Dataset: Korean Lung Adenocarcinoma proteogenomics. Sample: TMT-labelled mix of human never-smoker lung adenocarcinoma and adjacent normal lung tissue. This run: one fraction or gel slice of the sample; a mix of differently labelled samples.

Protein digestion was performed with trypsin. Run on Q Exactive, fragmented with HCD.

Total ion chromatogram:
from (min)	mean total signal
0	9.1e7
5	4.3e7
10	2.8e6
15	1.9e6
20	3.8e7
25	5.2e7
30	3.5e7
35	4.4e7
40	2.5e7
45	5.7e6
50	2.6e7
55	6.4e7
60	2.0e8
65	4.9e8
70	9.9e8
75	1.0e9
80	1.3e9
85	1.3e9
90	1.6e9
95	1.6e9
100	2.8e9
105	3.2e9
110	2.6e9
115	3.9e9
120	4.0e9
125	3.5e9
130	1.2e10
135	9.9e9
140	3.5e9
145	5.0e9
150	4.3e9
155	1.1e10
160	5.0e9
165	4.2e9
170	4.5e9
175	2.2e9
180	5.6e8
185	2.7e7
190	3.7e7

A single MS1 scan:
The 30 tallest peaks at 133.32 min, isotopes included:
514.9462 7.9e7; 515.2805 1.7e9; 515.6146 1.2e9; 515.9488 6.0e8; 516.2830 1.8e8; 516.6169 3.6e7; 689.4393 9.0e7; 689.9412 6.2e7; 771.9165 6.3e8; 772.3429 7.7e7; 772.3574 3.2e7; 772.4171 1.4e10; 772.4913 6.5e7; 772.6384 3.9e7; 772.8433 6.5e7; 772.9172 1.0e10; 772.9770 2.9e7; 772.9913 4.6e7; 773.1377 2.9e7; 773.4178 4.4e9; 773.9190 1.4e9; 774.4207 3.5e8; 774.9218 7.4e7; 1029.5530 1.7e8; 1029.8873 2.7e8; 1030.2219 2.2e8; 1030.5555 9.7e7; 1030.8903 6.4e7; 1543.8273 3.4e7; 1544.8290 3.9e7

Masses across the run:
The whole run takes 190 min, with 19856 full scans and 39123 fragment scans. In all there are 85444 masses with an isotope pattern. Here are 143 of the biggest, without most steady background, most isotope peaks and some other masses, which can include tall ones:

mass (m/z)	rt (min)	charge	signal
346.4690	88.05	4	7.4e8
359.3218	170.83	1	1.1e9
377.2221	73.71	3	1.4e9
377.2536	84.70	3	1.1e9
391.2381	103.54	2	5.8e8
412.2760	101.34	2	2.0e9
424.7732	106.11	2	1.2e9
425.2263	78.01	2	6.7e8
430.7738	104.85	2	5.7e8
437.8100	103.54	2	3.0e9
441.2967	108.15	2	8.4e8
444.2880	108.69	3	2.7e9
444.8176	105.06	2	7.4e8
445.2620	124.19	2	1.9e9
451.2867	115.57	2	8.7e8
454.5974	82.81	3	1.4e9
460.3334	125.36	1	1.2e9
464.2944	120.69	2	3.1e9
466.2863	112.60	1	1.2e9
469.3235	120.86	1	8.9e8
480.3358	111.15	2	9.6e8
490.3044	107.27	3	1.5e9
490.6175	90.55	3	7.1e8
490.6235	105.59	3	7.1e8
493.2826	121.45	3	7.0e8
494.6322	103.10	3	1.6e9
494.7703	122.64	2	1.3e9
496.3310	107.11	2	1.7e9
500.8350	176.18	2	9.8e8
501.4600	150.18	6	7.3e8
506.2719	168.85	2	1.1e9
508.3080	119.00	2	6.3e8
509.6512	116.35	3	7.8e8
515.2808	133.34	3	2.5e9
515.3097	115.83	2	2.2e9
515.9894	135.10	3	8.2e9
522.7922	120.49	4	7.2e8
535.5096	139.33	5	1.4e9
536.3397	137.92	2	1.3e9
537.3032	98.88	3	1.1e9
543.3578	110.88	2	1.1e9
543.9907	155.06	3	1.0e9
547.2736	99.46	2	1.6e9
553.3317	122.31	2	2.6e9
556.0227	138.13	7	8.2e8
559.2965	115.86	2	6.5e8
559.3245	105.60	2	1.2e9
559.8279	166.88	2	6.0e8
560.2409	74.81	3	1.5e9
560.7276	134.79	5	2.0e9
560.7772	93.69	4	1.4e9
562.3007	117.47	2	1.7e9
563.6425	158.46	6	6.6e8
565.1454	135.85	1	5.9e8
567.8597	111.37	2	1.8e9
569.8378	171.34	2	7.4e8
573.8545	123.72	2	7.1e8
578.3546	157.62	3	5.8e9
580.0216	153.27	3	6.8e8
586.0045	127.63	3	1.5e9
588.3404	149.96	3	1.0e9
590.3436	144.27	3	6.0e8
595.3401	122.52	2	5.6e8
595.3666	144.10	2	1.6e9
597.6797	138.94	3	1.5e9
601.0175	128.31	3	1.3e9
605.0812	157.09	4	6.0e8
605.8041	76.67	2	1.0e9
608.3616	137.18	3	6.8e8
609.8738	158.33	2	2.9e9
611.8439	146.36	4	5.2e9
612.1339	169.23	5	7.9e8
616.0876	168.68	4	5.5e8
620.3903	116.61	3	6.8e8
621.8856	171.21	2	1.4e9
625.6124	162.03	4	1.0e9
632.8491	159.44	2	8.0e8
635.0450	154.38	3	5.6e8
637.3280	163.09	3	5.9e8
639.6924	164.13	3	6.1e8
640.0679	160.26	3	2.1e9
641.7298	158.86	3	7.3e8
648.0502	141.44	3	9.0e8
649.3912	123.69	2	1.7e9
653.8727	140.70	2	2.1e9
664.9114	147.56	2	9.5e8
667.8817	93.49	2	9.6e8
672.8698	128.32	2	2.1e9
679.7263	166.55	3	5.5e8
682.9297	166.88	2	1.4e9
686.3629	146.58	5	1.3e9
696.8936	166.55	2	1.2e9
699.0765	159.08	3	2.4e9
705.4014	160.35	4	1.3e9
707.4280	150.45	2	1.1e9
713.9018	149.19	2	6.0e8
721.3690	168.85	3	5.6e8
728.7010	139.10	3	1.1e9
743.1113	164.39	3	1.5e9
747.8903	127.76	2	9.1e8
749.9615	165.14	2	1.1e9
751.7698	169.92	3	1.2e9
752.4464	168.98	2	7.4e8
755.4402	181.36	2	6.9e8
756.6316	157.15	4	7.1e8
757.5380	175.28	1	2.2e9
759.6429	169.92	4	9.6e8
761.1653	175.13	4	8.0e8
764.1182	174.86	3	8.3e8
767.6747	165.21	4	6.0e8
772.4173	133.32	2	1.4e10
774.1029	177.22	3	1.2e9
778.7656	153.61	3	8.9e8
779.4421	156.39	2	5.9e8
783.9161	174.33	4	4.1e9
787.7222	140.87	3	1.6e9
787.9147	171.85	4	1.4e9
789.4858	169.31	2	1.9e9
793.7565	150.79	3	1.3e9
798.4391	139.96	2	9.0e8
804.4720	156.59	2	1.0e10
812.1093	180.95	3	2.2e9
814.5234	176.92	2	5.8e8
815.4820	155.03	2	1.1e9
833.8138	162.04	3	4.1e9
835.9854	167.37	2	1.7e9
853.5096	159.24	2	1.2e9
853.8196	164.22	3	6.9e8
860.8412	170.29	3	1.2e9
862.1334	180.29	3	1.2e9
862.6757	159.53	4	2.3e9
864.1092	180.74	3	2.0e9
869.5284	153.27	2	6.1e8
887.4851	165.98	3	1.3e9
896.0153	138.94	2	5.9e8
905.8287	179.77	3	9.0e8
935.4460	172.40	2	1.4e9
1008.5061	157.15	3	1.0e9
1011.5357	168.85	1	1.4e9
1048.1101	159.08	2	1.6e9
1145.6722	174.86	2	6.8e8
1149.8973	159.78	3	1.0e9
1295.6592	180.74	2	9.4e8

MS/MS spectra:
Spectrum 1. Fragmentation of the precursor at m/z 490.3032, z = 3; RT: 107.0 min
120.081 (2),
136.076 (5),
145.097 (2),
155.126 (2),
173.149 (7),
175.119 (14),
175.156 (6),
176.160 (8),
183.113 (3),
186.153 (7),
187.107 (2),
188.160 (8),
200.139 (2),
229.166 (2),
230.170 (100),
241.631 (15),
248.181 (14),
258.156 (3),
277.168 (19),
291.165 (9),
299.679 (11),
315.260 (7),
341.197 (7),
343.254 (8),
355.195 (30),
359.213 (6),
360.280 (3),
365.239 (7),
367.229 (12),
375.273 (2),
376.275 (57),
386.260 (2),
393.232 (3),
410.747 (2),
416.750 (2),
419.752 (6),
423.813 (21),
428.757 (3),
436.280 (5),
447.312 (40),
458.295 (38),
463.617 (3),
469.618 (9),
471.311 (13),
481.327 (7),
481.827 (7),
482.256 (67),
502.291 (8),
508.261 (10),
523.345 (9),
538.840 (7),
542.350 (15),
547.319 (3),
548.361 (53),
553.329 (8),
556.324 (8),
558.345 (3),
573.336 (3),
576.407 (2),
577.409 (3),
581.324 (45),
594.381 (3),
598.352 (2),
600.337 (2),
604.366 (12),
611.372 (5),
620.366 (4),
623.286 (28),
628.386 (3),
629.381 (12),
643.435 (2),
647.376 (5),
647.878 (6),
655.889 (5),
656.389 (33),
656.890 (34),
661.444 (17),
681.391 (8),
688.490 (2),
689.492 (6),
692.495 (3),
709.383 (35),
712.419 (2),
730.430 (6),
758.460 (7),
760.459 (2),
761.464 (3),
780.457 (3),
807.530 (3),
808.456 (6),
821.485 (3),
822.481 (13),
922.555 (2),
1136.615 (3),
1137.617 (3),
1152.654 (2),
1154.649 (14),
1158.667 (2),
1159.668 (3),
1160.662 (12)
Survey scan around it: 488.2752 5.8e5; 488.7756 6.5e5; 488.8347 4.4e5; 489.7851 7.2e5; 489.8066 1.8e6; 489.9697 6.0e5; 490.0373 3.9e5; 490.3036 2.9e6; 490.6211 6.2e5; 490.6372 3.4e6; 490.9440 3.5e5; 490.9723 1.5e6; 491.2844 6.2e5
Candidate: [+229.1629]-HDVQVLTAK[+229.1629] (99%)
Source protein: Chondroitin sulfate proteoglycan 4 (CSPG4, Q6UVK1)
Peak assignments:
m/z 376.275: y1
m/z 447.312: y2
m/z 548.361: y3
m/z 661.444: y4
m/z 367.229: b1
m/z 482.256: b2
m/z 241.631: b2²⁺
m/z 581.324: b3
m/z 291.165: b3²⁺
m/z 709.383: b4
m/z 355.195: b4²⁺
m/z 808.456: b5
m/z 547.319: b8²⁺
m/z 643.435: y4-H2O
m/z 436.280: y6-NH3²⁺
m/z 553.329: a3
m/z 681.391: a4
m/z 780.457: a5
m/z 230.170: intact tag

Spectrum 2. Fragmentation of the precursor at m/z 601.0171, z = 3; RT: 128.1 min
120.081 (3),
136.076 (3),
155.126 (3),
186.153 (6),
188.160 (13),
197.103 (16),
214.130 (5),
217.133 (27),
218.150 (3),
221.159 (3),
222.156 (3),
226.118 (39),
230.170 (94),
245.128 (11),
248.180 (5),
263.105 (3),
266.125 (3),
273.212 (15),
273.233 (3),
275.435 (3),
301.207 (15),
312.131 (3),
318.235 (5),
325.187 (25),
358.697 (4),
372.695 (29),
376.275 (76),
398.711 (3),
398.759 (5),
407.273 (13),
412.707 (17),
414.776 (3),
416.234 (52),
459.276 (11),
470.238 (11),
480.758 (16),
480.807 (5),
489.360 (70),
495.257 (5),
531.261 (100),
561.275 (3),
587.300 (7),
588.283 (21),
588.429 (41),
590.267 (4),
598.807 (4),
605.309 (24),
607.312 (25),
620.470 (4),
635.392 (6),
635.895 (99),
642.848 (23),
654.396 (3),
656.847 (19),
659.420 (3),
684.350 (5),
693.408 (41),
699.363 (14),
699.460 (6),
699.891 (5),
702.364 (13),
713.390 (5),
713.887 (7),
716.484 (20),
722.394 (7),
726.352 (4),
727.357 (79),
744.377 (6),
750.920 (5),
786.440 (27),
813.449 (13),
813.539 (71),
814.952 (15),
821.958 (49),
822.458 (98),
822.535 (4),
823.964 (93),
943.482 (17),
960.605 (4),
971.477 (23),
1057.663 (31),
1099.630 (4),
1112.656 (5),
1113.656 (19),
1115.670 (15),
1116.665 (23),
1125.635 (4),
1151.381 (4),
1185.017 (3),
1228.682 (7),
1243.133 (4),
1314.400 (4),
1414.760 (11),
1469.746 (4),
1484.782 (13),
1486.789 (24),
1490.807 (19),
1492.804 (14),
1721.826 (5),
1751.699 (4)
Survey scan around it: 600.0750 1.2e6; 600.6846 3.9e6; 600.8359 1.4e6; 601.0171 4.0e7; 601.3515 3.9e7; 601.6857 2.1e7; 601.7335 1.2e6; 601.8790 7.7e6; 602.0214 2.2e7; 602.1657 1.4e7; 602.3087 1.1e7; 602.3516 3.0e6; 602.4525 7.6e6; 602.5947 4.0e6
Candidate: [+229.1629]-ADDGRPFPQVIK[+229.1629] (99%)
Source protein: Fructose-bisphosphate aldolase A (ALDOA, P04075)
Peak assignments:
m/z 376.275: y1
m/z 489.360: y2
m/z 588.429: y3
m/z 716.484: y4
m/z 813.539: y5
m/z 407.273: y5²⁺
m/z 960.605: y6
m/z 480.807: y6²⁺
m/z 1057.663: y7
m/z 635.895: y9²⁺
m/z 693.408: y10²⁺
m/z 750.920: y11²⁺
m/z 301.207: b1
m/z 416.234: b2
m/z 531.261: b3
m/z 588.283: b4
m/z 744.377: b5
m/z 372.695: b5²⁺
m/z 607.312: b9²⁺
m/z 656.847: b10²⁺
m/z 713.390: b11²⁺
m/z 699.460: y4-NH3
m/z 398.759: y5-NH3²⁺
m/z 727.357: b5-NH3
m/z 412.707: b6-NH3²⁺
m/z 971.477: b7-NH3
m/z 273.212: a1
m/z 214.130: internal GR
m/z 217.133: internal PF-CO
m/z 226.118: internal PQ
m/z 245.128: internal PF
m/z 325.187: internal PQV
m/z 470.238: internal PFPQ
m/z 120.081: imm(F)
m/z 230.170: intact tag
m/z 713.887: b11²⁺ 13C

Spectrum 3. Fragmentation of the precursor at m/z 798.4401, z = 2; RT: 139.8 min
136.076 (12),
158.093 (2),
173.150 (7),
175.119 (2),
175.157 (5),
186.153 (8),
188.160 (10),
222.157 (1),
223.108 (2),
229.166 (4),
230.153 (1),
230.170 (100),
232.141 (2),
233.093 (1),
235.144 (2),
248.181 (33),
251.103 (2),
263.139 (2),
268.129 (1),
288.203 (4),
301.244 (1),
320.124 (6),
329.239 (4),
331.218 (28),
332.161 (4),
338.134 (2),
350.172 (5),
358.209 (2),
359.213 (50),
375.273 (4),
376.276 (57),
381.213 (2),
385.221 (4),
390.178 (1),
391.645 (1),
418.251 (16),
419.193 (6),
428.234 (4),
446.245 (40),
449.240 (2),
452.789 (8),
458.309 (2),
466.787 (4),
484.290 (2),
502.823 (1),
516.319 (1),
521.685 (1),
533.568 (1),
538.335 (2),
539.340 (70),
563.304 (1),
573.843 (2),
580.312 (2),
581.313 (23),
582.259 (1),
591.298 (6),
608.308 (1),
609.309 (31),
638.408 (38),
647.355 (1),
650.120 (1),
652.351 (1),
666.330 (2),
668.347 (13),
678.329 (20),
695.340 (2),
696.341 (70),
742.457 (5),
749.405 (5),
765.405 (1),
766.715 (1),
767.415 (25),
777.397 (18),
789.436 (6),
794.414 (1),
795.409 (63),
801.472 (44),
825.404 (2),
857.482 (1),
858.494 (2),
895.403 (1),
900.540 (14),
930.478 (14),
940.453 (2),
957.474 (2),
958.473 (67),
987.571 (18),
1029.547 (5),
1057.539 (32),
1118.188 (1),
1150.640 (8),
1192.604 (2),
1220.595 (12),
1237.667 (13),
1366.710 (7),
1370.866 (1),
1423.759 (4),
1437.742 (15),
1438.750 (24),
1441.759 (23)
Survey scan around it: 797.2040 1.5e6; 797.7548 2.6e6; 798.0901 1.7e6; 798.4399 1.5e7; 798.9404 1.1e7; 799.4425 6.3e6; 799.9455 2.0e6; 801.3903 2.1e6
Candidate: [+229.1629]-ESYSVYVYK[+229.1629] (99%)
Source protein: Histone H2B type 1-D (H2BC5, P58876) (or a close relative)
Peak assignments:
m/z 376.276: y1
m/z 539.340: y2
m/z 638.408: y3
m/z 801.472: y4
m/z 900.540: y5
m/z 987.571: y6
m/z 1150.640: y7
m/z 1237.667: y8
m/z 359.213: b1
m/z 446.245: b2
m/z 609.309: b3
m/z 696.341: b4
m/z 795.409: b5
m/z 958.473: b6
m/z 1057.539: b7
m/z 1220.595: b8
m/z 428.234: b2-H2O
m/z 591.298: b3-H2O
m/z 678.329: b4-H2O
m/z 777.397: b5-H2O
m/z 331.218: a1
m/z 418.251: a2
m/z 581.313: a3
m/z 668.347: a4
m/z 767.415: a5
m/z 930.478: a6
m/z 1029.547: a7
m/z 1192.604: a8
m/z 789.436: p-H2O²⁺
m/z 223.108: internal SY-CO
m/z 233.093: internal SY-H2O
m/z 235.144: internal VY-CO
m/z 251.103: internal SY
m/z 263.139: internal VY
m/z 320.124: internal SYS-H2O
m/z 332.161: internal YSV-H2O
m/z 338.134: internal SYS
m/z 350.172: internal YSV
m/z 449.240: internal SVYV
m/z 136.076: imm(Y)
m/z 230.170: intact tag

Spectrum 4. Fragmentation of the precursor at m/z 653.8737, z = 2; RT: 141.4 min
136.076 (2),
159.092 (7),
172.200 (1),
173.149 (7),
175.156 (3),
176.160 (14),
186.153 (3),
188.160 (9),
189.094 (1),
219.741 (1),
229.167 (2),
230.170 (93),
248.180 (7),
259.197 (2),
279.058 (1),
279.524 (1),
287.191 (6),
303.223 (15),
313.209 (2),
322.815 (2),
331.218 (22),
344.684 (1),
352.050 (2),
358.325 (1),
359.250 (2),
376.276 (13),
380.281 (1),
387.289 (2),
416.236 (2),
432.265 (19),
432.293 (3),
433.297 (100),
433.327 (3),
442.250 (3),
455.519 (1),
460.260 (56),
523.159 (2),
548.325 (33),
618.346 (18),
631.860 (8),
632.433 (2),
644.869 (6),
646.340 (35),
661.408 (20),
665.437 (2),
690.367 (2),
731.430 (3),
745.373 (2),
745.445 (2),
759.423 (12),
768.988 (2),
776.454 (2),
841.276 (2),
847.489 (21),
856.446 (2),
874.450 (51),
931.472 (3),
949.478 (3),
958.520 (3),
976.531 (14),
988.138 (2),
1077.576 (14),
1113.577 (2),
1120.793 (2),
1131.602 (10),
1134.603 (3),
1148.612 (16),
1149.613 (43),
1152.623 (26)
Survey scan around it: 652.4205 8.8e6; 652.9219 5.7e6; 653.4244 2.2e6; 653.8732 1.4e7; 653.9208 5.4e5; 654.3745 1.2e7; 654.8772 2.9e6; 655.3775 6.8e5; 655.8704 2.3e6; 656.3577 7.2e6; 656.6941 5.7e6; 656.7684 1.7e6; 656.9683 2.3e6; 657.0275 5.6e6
Candidate: [+229.1629]-TEWLDGK[+229.1629] (99%)
Source protein: Peptidyl-prolyl cis-trans isomerase A (PPIA, P62937) (or a close relative)
Peak assignments:
m/z 376.276: y1
m/z 433.297: y2
m/z 548.325: y3
m/z 661.408: y4
m/z 847.489: y5
m/z 976.531: y6
m/z 331.218: b1
m/z 460.260: b2
m/z 646.340: b3
m/z 759.423: b4
m/z 874.450: b5
m/z 931.472: b6
m/z 359.250: y1-NH3
m/z 958.520: y6-H2O
m/z 442.250: b2-H2O
m/z 856.446: b5-H2O
m/z 303.223: a1
m/z 432.265: a2
m/z 618.346: a3
m/z 731.430: a4
m/z 644.869: p-H2O²⁺
m/z 159.092: imm(W)
m/z 230.170: intact tag

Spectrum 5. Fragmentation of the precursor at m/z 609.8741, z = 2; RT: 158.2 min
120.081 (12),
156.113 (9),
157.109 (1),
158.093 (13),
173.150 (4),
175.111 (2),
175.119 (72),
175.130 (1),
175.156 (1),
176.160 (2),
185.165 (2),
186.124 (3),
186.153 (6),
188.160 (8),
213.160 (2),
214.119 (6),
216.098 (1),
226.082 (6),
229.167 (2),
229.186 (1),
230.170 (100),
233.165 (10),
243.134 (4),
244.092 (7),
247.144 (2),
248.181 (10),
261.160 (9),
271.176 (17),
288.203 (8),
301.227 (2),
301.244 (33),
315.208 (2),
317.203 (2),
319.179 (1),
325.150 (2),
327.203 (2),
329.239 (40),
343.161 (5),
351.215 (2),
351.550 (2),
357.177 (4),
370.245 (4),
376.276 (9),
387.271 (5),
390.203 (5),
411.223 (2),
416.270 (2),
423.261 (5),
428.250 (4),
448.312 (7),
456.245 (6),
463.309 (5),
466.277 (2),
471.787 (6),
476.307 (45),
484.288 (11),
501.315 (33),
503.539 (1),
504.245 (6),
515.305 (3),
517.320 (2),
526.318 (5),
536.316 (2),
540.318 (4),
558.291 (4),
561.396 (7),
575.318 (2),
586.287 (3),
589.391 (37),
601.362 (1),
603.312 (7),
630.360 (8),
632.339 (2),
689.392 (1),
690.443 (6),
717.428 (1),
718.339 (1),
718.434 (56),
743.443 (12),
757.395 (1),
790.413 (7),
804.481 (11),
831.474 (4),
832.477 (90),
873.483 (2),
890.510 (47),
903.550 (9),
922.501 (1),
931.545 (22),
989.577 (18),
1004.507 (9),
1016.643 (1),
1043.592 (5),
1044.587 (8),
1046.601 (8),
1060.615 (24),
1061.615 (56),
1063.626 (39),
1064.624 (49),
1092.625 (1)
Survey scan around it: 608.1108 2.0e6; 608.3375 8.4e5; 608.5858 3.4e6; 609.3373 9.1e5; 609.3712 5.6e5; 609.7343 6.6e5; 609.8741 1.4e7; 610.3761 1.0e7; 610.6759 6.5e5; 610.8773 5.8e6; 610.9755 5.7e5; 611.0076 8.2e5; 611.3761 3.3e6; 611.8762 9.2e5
Candidate: [+229.1629]-VFLENVIR (99%)
Source protein: Histone H4 (H4C1, P62805)
Peak assignments:
m/z 175.119: y1
m/z 288.203: y2
m/z 387.271: y3
m/z 501.315: y4
m/z 630.360: y5
m/z 743.443: y6
m/z 890.510: y7
m/z 329.239: b1
m/z 476.307: b2
m/z 589.391: b3
m/z 718.434: b4
m/z 832.477: b5
m/z 931.545: b6
m/z 157.109: y1-H2O
m/z 158.093: y1-NH3
m/z 271.176: y2-NH3
m/z 370.245: y3-NH3
m/z 484.288: y4-NH3
m/z 873.483: y7-NH3
m/z 301.244: a1
m/z 448.312: a2
m/z 561.396: a3
m/z 690.443: a4
m/z 804.481: a5
m/z 903.550: a6
m/z 601.362: p-NH3²⁺
m/z 185.165: internal VI-CO
m/z 186.124: internal NV-CO
m/z 213.160: internal VI
m/z 214.119: internal NV
m/z 216.098: internal EN-CO
m/z 226.082: internal EN-H2O
m/z 233.165: internal FL-CO
m/z 243.134: internal LE
m/z 244.092: internal EN
m/z 261.160: internal FL
m/z 325.150: internal ENV-H2O
m/z 327.203: internal NVI
m/z 343.161: internal ENV
m/z 357.177: internal LEN
m/z 390.203: internal FLE
m/z 456.245: internal LENV
m/z 504.245: internal FLEN
m/z 120.081: imm(F)
m/z 230.170: intact tag

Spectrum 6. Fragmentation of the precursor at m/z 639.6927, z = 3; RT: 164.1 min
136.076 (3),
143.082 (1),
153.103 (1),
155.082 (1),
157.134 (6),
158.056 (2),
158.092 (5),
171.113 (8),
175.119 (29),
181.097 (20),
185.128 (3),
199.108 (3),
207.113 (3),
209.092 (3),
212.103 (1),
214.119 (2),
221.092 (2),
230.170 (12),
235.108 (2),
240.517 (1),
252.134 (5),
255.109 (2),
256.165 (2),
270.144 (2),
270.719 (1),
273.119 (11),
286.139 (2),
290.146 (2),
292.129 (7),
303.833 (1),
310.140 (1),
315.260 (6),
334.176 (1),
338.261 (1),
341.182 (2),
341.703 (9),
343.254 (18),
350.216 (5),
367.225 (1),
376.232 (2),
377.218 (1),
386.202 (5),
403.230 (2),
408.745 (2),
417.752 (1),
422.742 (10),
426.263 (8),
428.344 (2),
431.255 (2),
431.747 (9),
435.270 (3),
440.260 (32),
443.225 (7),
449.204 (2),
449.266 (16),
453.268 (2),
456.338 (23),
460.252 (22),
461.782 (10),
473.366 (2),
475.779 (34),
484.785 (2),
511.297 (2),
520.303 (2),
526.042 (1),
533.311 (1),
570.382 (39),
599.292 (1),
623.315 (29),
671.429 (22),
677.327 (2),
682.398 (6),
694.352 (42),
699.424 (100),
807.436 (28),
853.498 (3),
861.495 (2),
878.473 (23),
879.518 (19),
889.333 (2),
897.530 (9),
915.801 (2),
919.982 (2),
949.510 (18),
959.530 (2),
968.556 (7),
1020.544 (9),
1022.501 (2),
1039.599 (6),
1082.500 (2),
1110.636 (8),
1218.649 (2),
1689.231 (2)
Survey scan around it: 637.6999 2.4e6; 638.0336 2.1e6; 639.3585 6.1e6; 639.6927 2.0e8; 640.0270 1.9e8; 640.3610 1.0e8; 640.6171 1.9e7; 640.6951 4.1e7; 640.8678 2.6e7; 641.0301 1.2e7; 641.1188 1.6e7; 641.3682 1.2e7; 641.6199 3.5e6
Candidate: [+229.1629]-IINEPTAAAIAYGLDR (99%)
Source protein: Heat shock 70 kDa protein 1A (HSPA1A, P0DMV8) (or a close relative)
Peak assignments:
m/z 175.119: y1
m/z 290.146: y2
m/z 403.230: y3
m/z 460.252: y4
m/z 623.315: y5
m/z 694.352: y6
m/z 807.436: y7
m/z 878.473: y8
m/z 949.510: y9
m/z 1020.544: y10
m/z 1218.649: y12
m/z 343.254: b1
m/z 456.338: b2
m/z 570.382: b3
m/z 699.424: b4
m/z 897.530: b6
m/z 968.556: b7
m/z 1039.599: b8
m/z 1110.636: b9
m/z 158.092: y1-NH3
m/z 273.119: y2-NH3
m/z 386.202: y3-NH3
m/z 443.225: y4-NH3
m/z 677.327: y6-NH3
m/z 682.398: b4-NH3
m/z 879.518: b6-H2O
m/z 315.260: a1
m/z 428.344: a2
m/z 671.429: a4
m/z 143.082: internal AA
m/z 157.134: internal AI-CO
m/z 171.113: internal GL
m/z 181.097: internal PT-H2O
m/z 185.128: internal AI
m/z 199.108: internal PT
m/z 207.113: internal AY-CO
m/z 214.119: internal AAA
m/z 221.092: internal YG
m/z 235.108: internal AY
m/z 252.134: internal PTA-H2O
m/z 256.165: internal AAI
m/z 270.144: internal PTA
m/z 286.139: internal GLD
m/z 292.129: internal AYG
m/z 334.176: internal YGL
m/z 341.182: internal PTAA
m/z 449.204: internal YGLD
m/z 136.076: imm(Y)
m/z 230.170: intact tag

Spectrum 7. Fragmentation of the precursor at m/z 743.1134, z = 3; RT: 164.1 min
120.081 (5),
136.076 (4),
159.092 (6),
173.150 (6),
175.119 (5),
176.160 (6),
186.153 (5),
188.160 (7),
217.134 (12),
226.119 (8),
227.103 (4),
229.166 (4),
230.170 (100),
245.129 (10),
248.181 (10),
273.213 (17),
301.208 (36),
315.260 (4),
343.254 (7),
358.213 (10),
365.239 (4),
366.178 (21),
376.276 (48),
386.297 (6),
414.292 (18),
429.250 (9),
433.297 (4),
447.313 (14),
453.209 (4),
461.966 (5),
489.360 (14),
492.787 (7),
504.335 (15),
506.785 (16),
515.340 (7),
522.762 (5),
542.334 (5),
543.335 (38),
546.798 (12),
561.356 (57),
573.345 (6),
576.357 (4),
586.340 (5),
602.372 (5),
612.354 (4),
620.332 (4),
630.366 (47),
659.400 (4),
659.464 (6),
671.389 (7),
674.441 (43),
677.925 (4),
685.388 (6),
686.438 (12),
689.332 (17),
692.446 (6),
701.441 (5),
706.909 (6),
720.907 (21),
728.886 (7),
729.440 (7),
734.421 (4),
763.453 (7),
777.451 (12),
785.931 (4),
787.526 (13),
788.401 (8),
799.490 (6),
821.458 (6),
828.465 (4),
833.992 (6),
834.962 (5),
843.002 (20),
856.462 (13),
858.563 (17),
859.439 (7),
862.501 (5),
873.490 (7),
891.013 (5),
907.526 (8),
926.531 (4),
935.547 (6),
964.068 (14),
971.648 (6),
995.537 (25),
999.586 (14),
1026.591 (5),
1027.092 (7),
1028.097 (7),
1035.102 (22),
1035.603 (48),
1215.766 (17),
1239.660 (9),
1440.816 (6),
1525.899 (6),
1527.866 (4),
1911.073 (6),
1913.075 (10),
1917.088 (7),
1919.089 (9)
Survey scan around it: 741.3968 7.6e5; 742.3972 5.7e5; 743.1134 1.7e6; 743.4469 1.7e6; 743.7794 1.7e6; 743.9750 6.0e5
Candidate: [+229.1629]-ALESPERPFLAILGGAK[+229.1629] (99%)
Source protein: Phosphoglycerate kinase 1 (PGK1, P00558)
Peak assignments:
m/z 376.276: y1
m/z 447.313: y2
m/z 504.335: y3
m/z 561.356: y4
m/z 674.441: y5
m/z 787.526: y6
m/z 858.563: y7
m/z 971.648: y8
m/z 1215.766: y10
m/z 686.438: y11²⁺
m/z 799.490: y13²⁺
m/z 843.002: y14²⁺
m/z 907.526: y15²⁺
m/z 964.068: y16²⁺
m/z 301.208: b1
m/z 414.292: b2
m/z 543.335: b3
m/z 630.366: b4
m/z 856.462: b6
m/z 506.785: b7²⁺
m/z 685.388: b10²⁺
m/z 1440.816: b11
m/z 720.907: b11²⁺
m/z 777.451: b12²⁺
m/z 833.992: b13²⁺
m/z 862.501: b14²⁺
m/z 891.013: b15²⁺
m/z 926.531: b16²⁺
m/z 677.925: y11-NH3²⁺
m/z 612.354: b4-H2O
m/z 995.537: b7-NH3
m/z 546.798: b8-NH3²⁺
m/z 1239.660: b9-NH3
m/z 620.332: b9-NH3²⁺
m/z 273.213: a1
m/z 386.297: a2
m/z 515.340: a3
m/z 602.372: a4
m/z 828.465: a6
m/z 217.134: internal PF-CO
m/z 227.103: internal PE
m/z 245.129: internal PF
m/z 358.213: internal PFL
m/z 429.250: internal PFLA
m/z 542.334: internal PFLAI
m/z 120.081: imm(F)
m/z 230.170: intact tag

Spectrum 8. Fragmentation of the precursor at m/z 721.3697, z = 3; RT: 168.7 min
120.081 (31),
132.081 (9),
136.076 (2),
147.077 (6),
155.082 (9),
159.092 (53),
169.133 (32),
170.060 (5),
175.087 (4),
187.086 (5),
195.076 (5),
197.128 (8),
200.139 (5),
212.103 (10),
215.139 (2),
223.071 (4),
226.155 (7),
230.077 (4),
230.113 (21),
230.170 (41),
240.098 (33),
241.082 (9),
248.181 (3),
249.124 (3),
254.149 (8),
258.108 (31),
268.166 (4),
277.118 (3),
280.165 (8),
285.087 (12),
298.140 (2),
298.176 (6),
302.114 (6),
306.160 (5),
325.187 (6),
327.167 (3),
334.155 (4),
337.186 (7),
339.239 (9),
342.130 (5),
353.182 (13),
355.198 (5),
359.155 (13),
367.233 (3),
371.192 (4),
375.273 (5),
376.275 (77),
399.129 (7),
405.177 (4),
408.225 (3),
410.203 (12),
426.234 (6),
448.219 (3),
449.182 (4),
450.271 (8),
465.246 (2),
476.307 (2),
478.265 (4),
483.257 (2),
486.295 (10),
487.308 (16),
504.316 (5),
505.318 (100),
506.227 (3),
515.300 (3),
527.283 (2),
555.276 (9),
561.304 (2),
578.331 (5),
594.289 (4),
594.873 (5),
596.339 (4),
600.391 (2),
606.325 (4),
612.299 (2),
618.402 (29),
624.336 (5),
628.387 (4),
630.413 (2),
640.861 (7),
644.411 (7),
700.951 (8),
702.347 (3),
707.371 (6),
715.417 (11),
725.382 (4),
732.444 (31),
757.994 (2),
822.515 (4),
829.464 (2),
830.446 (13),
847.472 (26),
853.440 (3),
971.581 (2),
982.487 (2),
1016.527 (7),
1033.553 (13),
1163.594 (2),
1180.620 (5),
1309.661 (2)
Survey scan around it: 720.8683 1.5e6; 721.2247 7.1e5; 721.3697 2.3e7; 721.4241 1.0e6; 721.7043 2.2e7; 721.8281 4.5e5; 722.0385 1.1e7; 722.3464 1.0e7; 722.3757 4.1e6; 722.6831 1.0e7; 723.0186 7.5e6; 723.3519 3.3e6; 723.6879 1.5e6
Candidate: EQLGPVTQEFWDNLEK[+229.1629] (99%)
Source protein: Apolipoprotein A-I (APOA1, P02647)
Peak assignments:
m/z 376.275: y1
m/z 505.318: y2
m/z 618.402: y3
m/z 732.444: y4
m/z 847.472: y5
m/z 1033.553: y6
m/z 1180.620: y7
m/z 1309.661: y8
m/z 258.108: b2
m/z 371.192: b3
m/z 624.336: b6
m/z 725.382: b7
m/z 853.440: b8
m/z 982.487: b9
m/z 487.308: y2-H2O
m/z 600.391: y3-H2O
m/z 715.417: y4-NH3
m/z 829.464: y5-H2O
m/z 830.446: y5-NH3
m/z 1016.527: y6-NH3
m/z 1163.594: y7-NH3
m/z 240.098: b2-H2O
m/z 241.082: b2-NH3
m/z 353.182: b3-H2O
m/z 410.203: b4-H2O
m/z 606.325: b6-H2O
m/z 707.371: b7-H2O
m/z 230.113: a2
m/z 596.339: a6
m/z 155.082: internal GP
m/z 169.133: internal PV-CO
m/z 197.128: internal PV
m/z 230.077: internal DN
m/z 249.124: internal EF-CO
m/z 254.149: internal GPV
m/z 268.166: internal LGP
m/z 277.118: internal EF
m/z 280.165: internal PVT-H2O
m/z 298.176: internal PVT
m/z 302.114: internal WD
m/z 306.160: internal FW-CO
m/z 334.155: internal FW
m/z 355.198: internal GPVT
m/z 359.155: internal TQE
m/z 367.233: internal LGPV
m/z 405.177: internal QEF
m/z 426.234: internal PVTQ
m/z 449.182: internal FWD
m/z 506.227: internal TQEF
m/z 555.276: internal PVTQE
m/z 702.347: internal PVTQEF
m/z 120.081: imm(F)
m/z 159.092: imm(W)
m/z 230.170: intact tag

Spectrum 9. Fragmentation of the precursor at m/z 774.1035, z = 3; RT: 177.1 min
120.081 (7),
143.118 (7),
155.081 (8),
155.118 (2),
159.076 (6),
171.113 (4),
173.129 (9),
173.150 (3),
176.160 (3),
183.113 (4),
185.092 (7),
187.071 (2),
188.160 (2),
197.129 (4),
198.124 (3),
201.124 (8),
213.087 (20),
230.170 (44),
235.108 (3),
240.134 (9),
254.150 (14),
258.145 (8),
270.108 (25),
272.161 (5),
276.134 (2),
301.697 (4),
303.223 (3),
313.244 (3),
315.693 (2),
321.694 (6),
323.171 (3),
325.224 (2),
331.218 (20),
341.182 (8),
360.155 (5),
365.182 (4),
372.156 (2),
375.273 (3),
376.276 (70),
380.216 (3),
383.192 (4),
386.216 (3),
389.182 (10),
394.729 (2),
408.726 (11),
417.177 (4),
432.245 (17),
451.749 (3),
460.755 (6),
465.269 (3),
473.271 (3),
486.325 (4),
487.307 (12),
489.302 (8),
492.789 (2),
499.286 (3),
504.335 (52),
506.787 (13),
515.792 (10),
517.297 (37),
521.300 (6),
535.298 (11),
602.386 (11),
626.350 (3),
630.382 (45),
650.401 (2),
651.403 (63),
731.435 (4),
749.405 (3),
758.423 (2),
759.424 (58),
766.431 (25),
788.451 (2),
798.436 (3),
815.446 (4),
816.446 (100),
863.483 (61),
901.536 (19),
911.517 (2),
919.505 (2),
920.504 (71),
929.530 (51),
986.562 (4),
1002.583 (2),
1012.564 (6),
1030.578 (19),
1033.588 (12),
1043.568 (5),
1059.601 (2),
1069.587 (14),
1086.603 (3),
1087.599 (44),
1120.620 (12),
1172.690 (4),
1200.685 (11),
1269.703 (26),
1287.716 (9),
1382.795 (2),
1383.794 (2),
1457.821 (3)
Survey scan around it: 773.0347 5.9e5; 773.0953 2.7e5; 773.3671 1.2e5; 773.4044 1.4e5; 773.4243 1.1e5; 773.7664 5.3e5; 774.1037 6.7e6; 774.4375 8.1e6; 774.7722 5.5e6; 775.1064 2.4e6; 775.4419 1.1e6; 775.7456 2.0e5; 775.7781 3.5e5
Candidate: [+229.1629]-TWIEGLTGLSIGPDFQK[+229.1629] (99%)
Source protein: Calponin-2 (CNN2, Q99439)
Peak assignments:
m/z 376.276: y1
m/z 504.335: y2
m/z 651.403: y3
m/z 766.431: y4
m/z 863.483: y5
m/z 432.245: y5²⁺
m/z 920.504: y6
m/z 460.755: y6²⁺
m/z 1033.588: y7
m/z 1120.620: y8
m/z 331.218: b1
m/z 517.297: b2
m/z 630.382: b3
m/z 759.424: b4
m/z 816.446: b5
m/z 929.530: b6
m/z 1030.578: b7
m/z 1087.599: b8
m/z 1200.685: b9
m/z 1287.716: b10
m/z 1457.821: b12
m/z 486.325: y2-H2O
m/z 487.307: y2-NH3
m/z 749.405: y4-NH3
m/z 451.749: y6-H2O²⁺
m/z 499.286: b2-H2O
m/z 798.436: b5-H2O
m/z 911.517: b6-H2O
m/z 1012.564: b7-H2O
m/z 1069.587: b8-H2O
m/z 1269.703: b10-H2O
m/z 1382.795: b11-H2O
m/z 303.223: a1
m/z 489.302: a2
m/z 602.386: a3
m/z 731.435: a4
m/z 788.451: a5
m/z 901.536: a6
m/z 1002.583: a7
m/z 1059.601: a8
m/z 1172.690: a9
m/z 143.118: internal GL-CO
m/z 155.081: internal GP
m/z 159.076: internal TG
m/z 171.113: internal GL
m/z 173.129: internal LS-CO
m/z 183.113: internal LS-H2O
m/z 185.092: internal PD-CO
m/z 187.071: internal EG
m/z 201.124: internal LS
m/z 213.087: internal PD
m/z 240.134: internal GLS-H2O
m/z 254.150: internal GLT-H2O
m/z 258.145: internal GLS
m/z 270.108: internal GPD
m/z 272.161: internal GLT
m/z 276.134: internal FQ
m/z 360.155: internal PDF
m/z 383.192: internal IGPD
m/z 417.177: internal GPDF
m/z 120.081: imm(F)
m/z 230.170: intact tag
m/z 1383.794: b11-H2O 13C

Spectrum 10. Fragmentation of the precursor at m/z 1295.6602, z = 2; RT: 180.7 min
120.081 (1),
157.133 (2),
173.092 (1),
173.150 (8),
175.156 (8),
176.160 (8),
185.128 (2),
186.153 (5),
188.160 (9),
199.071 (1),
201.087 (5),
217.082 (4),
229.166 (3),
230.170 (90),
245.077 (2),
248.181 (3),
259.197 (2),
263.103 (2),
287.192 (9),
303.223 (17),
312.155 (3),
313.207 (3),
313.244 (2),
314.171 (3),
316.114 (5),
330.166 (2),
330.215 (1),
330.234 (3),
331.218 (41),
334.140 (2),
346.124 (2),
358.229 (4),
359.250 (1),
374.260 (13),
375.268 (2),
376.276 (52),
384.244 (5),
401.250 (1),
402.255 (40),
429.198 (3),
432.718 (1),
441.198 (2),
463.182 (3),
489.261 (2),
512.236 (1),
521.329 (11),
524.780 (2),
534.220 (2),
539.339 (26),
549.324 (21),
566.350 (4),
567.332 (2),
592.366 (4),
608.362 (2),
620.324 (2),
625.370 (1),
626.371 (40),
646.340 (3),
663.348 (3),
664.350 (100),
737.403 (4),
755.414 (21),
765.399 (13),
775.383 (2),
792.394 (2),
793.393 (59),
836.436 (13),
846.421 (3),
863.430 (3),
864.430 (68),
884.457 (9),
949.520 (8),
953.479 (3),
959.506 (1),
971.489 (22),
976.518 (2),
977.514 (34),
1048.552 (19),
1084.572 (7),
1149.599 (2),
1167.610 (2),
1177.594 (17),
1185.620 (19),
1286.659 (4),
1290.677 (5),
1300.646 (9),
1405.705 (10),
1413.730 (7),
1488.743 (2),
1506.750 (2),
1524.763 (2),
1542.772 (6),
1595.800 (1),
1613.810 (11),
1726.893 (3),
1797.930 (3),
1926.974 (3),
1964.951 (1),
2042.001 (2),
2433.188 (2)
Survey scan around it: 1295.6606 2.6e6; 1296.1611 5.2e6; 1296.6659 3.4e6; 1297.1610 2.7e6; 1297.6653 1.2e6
Candidate: [+229.1629]-TAFDEAIAELDTLSEESYK[+229.1629] (99%)
Source protein: 14-3-3 protein zeta/delta (YWHAZ, P63104)
Peak assignments:
m/z 376.276: y1
m/z 539.339: y2
m/z 626.371: y3
m/z 755.414: y4
m/z 884.457: y5
m/z 971.489: y6
m/z 1084.572: y7
m/z 1185.620: y8
m/z 1300.646: y9
m/z 1413.730: y10
m/z 1542.772: y11
m/z 1613.810: y12
m/z 1726.893: y13
m/z 1797.930: y14
m/z 1926.974: y15
m/z 2042.001: y16
m/z 331.218: b1
m/z 402.255: b2
m/z 549.324: b3
m/z 664.350: b4
m/z 793.393: b5
m/z 864.430: b6
m/z 977.514: b7
m/z 1048.552: b8
m/z 1177.594: b9
m/z 1290.677: b10
m/z 1405.705: b11
m/z 1506.750: b12
m/z 1964.951: b16
m/z 359.250: y1-NH3
m/z 608.362: y3-H2O
m/z 737.403: y4-H2O
m/z 953.479: y6-H2O
m/z 1167.610: y8-H2O
m/z 1524.763: y11-H2O
m/z 1595.800: y12-H2O
m/z 384.244: b2-H2O
m/z 646.340: b4-H2O
m/z 775.383: b5-H2O
m/z 846.421: b6-H2O
m/z 959.506: b7-H2O
m/z 1488.743: b12-H2O
m/z 303.223: a1
m/z 374.260: a2
m/z 521.329: a3
m/z 765.399: a5
m/z 836.436: a6
m/z 949.520: a7
m/z 1149.599: a9
m/z 1286.659: p-H2O²⁺
m/z 157.133: internal AI-CO
m/z 173.092: internal EA-CO
m/z 185.128: internal AI
m/z 199.071: internal DT-H2O
m/z 201.087: internal EA
m/z 217.082: internal DT
m/z 245.077: internal DE
m/z 263.103: internal FD
m/z 312.155: internal LDT-H2O
m/z 314.171: internal EAI
m/z 316.114: internal DEA
m/z 330.166: internal LDT
m/z 334.140: internal AFD
m/z 346.124: internal SEE
m/z 429.198: internal DEAI
m/z 463.182: internal AFDE
m/z 120.081: imm(F)
m/z 230.170: intact tag

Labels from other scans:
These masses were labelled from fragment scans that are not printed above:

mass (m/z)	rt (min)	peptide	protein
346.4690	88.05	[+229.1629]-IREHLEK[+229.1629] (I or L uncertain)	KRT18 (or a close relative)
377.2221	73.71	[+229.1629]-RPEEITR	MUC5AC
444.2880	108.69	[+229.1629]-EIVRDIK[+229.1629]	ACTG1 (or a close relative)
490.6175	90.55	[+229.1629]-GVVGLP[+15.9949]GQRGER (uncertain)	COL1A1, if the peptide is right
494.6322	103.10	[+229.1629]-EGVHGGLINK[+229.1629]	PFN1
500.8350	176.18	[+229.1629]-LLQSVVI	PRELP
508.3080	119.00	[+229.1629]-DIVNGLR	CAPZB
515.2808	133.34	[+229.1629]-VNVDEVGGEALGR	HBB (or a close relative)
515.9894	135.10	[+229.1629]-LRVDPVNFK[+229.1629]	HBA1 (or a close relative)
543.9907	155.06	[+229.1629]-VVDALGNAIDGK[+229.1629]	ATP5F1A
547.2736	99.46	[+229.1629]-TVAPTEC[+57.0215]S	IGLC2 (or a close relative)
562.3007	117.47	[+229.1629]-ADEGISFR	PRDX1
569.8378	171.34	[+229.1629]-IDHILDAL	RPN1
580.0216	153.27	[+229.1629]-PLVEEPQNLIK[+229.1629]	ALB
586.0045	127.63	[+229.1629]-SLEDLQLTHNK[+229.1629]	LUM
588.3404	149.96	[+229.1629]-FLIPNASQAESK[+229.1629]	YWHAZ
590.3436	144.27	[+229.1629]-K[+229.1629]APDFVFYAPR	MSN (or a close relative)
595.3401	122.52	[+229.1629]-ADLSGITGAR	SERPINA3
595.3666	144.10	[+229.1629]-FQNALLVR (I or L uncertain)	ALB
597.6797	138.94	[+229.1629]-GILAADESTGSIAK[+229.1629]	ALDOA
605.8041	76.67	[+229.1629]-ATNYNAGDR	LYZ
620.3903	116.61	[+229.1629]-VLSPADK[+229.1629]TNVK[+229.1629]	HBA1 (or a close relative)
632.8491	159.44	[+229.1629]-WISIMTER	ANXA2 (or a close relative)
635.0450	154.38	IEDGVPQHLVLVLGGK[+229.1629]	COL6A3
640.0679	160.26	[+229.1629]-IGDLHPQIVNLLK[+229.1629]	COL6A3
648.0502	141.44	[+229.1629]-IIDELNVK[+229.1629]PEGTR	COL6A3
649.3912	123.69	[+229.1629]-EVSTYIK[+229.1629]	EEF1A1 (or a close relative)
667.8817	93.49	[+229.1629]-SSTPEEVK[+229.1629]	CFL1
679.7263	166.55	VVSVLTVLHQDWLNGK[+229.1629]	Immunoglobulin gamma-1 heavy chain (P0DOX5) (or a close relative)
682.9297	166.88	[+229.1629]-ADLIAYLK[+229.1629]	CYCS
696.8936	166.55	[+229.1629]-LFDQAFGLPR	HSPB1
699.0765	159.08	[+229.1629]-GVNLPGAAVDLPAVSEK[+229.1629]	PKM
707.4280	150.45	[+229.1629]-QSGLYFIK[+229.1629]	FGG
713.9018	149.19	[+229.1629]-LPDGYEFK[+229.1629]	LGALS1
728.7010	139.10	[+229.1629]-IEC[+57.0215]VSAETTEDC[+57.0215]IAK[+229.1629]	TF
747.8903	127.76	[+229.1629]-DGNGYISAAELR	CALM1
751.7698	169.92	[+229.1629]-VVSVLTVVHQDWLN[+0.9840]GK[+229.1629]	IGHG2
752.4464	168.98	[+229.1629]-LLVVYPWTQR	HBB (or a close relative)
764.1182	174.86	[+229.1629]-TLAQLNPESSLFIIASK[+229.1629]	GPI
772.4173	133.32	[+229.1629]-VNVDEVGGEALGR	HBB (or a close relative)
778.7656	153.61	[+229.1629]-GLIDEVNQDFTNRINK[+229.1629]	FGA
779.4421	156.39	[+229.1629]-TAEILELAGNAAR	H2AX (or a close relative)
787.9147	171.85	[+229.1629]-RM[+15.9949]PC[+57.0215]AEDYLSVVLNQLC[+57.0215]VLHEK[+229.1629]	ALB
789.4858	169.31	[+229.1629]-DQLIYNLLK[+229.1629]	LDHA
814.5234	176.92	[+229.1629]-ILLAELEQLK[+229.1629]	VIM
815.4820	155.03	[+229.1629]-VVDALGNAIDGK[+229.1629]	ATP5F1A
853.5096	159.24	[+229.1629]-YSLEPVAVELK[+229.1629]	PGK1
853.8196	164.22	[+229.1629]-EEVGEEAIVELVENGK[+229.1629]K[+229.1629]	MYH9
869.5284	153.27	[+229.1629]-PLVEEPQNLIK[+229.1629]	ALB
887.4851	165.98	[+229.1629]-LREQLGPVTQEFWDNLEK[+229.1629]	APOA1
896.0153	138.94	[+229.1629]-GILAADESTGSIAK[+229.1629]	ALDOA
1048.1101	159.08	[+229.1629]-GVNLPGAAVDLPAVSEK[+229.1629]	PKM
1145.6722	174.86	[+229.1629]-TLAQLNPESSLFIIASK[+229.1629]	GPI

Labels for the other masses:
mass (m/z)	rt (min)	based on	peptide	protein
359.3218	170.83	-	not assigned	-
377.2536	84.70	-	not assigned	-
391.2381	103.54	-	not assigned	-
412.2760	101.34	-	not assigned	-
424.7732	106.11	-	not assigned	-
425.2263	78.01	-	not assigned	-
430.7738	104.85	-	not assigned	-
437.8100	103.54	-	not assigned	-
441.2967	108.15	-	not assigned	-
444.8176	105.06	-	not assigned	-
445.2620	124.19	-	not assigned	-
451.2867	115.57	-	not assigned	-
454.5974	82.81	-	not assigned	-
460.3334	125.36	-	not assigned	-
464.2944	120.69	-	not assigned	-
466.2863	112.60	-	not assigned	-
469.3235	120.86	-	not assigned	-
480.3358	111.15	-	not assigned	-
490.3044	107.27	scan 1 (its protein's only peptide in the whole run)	[+229.1629]-HDVQVLTAK[+229.1629]	CSPG4 (rests on one peptide)
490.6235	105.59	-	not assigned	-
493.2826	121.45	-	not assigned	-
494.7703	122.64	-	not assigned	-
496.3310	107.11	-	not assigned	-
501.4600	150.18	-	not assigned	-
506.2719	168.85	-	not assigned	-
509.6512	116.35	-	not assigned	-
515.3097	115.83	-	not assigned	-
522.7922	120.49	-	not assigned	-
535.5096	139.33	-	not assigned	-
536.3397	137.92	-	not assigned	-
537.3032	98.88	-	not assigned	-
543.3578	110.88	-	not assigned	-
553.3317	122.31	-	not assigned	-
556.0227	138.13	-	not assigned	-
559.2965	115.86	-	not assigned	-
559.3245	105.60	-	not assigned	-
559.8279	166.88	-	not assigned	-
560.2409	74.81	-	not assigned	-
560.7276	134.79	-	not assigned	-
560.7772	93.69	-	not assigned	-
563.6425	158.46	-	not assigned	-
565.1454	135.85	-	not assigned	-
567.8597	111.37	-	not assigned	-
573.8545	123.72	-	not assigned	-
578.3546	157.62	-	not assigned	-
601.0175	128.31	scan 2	[+229.1629]-ADDGRPFPQVIK[+229.1629]	ALDOA
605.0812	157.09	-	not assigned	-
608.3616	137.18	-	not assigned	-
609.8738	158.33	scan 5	[+229.1629]-VFLENVIR	H4C1
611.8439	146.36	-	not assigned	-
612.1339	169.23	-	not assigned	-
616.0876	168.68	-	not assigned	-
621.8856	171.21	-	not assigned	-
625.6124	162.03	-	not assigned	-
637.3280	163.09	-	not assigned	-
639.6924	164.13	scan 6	[+229.1629]-IINEPTAAAIAYGLDR	HSPA1A (or a close relative)
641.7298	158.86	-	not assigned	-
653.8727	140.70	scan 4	[+229.1629]-TEWLDGK[+229.1629]	PPIA (or a close relative)
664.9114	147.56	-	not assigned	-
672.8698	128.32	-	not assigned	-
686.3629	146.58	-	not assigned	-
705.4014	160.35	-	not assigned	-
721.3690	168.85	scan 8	EQLGPVTQEFWDNLEK[+229.1629]	APOA1
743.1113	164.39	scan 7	[+229.1629]-ALESPERPFLAILGGAK[+229.1629]	PGK1
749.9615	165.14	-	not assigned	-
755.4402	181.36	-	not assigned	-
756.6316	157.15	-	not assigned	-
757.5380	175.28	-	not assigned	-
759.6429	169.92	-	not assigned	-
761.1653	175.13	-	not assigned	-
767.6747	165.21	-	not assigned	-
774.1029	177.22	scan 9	[+229.1629]-TWIEGLTGLSIGPDFQK[+229.1629]	CNN2
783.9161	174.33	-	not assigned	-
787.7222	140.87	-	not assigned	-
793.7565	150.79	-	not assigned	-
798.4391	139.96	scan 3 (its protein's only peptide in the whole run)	[+229.1629]-ESYSVYVYK[+229.1629]	H2BC5 (or a close relative) (rests on one peptide)
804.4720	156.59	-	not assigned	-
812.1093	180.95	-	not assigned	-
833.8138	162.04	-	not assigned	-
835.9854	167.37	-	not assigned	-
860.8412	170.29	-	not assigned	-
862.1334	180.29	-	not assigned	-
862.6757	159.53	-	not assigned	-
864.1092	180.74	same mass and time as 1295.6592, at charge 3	[+229.1629]-TAFDEAIAELDTLSEESYK[+229.1629]	YWHAZ
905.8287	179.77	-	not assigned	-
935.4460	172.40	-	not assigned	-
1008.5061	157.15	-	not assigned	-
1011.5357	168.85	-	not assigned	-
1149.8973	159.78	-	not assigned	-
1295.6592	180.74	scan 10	[+229.1629]-TAFDEAIAELDTLSEESYK[+229.1629]	YWHAZ

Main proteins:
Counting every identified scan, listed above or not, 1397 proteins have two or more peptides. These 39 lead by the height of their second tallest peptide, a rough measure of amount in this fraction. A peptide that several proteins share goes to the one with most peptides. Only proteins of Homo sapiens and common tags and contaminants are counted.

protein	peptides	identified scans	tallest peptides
Albumin (ALB, P02768)	61	124	1.0e10 6.9e9 1.6e9
Actin, cytoplasmic 2 (ACTG1, P63261)	29	57	2.7e9 2.3e9 1.5e9
Profilin-1 (PFN1, P07737)	7	16	2.4e9 1.6e9 5.3e8
Fructose-bisphosphate aldolase A (ALDOA, P04075)	10	17	1.5e9 1.3e9 6.4e7
Phosphoglycerate kinase 1 (PGK1, P00558)	13	18	1.5e9 1.2e9 9.7e7
14-3-3 protein zeta/delta (YWHAZ, P63104)	12	23	1.0e9 9.4e8 7.5e7
Collagen alpha-3(VI) chain (COL6A3, P12111)	33	47	2.1e9 9.0e8 5.6e8
Hemoglobin subunit beta (HBB, P68871)	14	53	1.4e10 7.4e8 3.8e8
Hemoglobin subunit alpha (HBA1, P69905)	10	18	8.2e9 6.8e8 3.9e7
Histone H2AX (H2AX, P16104)	8	18	1.9e9 5.9e8 2.5e7
Apolipoprotein A-I (APOA1, P02647)	11	22	1.3e9 5.6e8 9.5e7
Serotransferrin (TF, P02787)	19	33	1.1e9 5.1e8 3.6e8
Elongation factor 1-alpha 1 (EEF1A1, P68104) (or a close relative)	6	12	1.7e9 4.3e8 7.8e7
Vimentin (VIM, P08670)	21	41	5.8e8 4.1e8 1.3e8
Protein-glutamine gamma-glutamyltransferase 2 (TGM2, P21980)	10	15	4.7e8 3.9e8 2.2e8
Glyceraldehyde-3-phosphate dehydrogenase (GAPDH, P04406)	23	42	8.6e8 3.8e8 3.7e8
Endoplasmic reticulum chaperone BiP (HSPA5, P11021)	15	26	3.8e8 3.8e8 3.2e8
Alpha-actinin-4 (ACTN4, O43707)	14	23	4.6e8 3.8e8 1.5e8
Heat shock protein beta-1 (HSPB1, P04792)	5	9	1.2e9 3.3e8 4.2e6
Prohibitin 1 (PHB1, P35232)	2	4	5.1e8 2.8e8
Myosin-9 (MYH9, P35579)	30	48	6.9e8 2.7e8 2.0e8
Collagen alpha-2(I) chain (COL1A2, P08123)	17	32	3.8e8 2.7e8 2.0e8
Lumican (LUM, P51884)	7	14	1.5e9 2.7e8 3.9e7
Collagen alpha-1(III) chain (COL3A1, P02461)	11	16	2.6e8 2.5e8 2.3e7
Rab GDP dissociation inhibitor alpha (GDI1, P31150)	6	7	3.7e8 2.5e8 1.6e8
Myosin light polypeptide 6 (MYL6, P60660)	3	8	1.1e9 2.2e8 2.8e6
Fibrinogen alpha chain (FGA, P02671)	11	14	8.9e8 2.1e8 1.1e8
Immunoglobulin heavy constant gamma 2 (IGHG2, P01859)	6	10	1.2e9 2.1e8 3.5e7
Glucose-6-phosphate isomerase (GPI, P06744)	6	9	8.3e8 2.1e8 3.0e7
Dolichyl-diphosphooligosaccharide--protein glycosyltransferase subunit 1 (RPN1, P04843)	5	7	7.4e8 2.1e8 1.6e7
Plectin (PLEC, Q15149)	52	65	4.1e8 2.0e8 1.7e8
Aldehyde dehydrogenase, mitochondrial (ALDH2, P05091)	5	7	8.8e8 2.0e8 9.9e6
Dolichyl-diphosphooligosaccharide--protein glycosyltransferase 48 kDa subunit (DDOST, P39656)	2	5	3.2e8 1.9e8
Leukocyte elastase inhibitor (SERPINB1, P30740)	4	7	3.8e8 1.8e8 1.4e8
Neuroblast differentiation-associated protein AHNAK (AHNAK, Q09666)	21	27	4.1e8 1.7e8 1.5e8
Complement C3 (C3, P01024)	16	23	2.7e8 1.7e8 5.9e7
Mucin-5AC (MUC5AC, P98088)	31	43	1.4e9 1.6e8 9.0e7
Trifunctional enzyme subunit alpha, mitochondrial (HADHA, P40939)	9	13	5.5e8 1.6e8 8.6e7
Galectin-1 (LGALS1, P09382)	6	10	6.0e8 1.6e8 3.7e7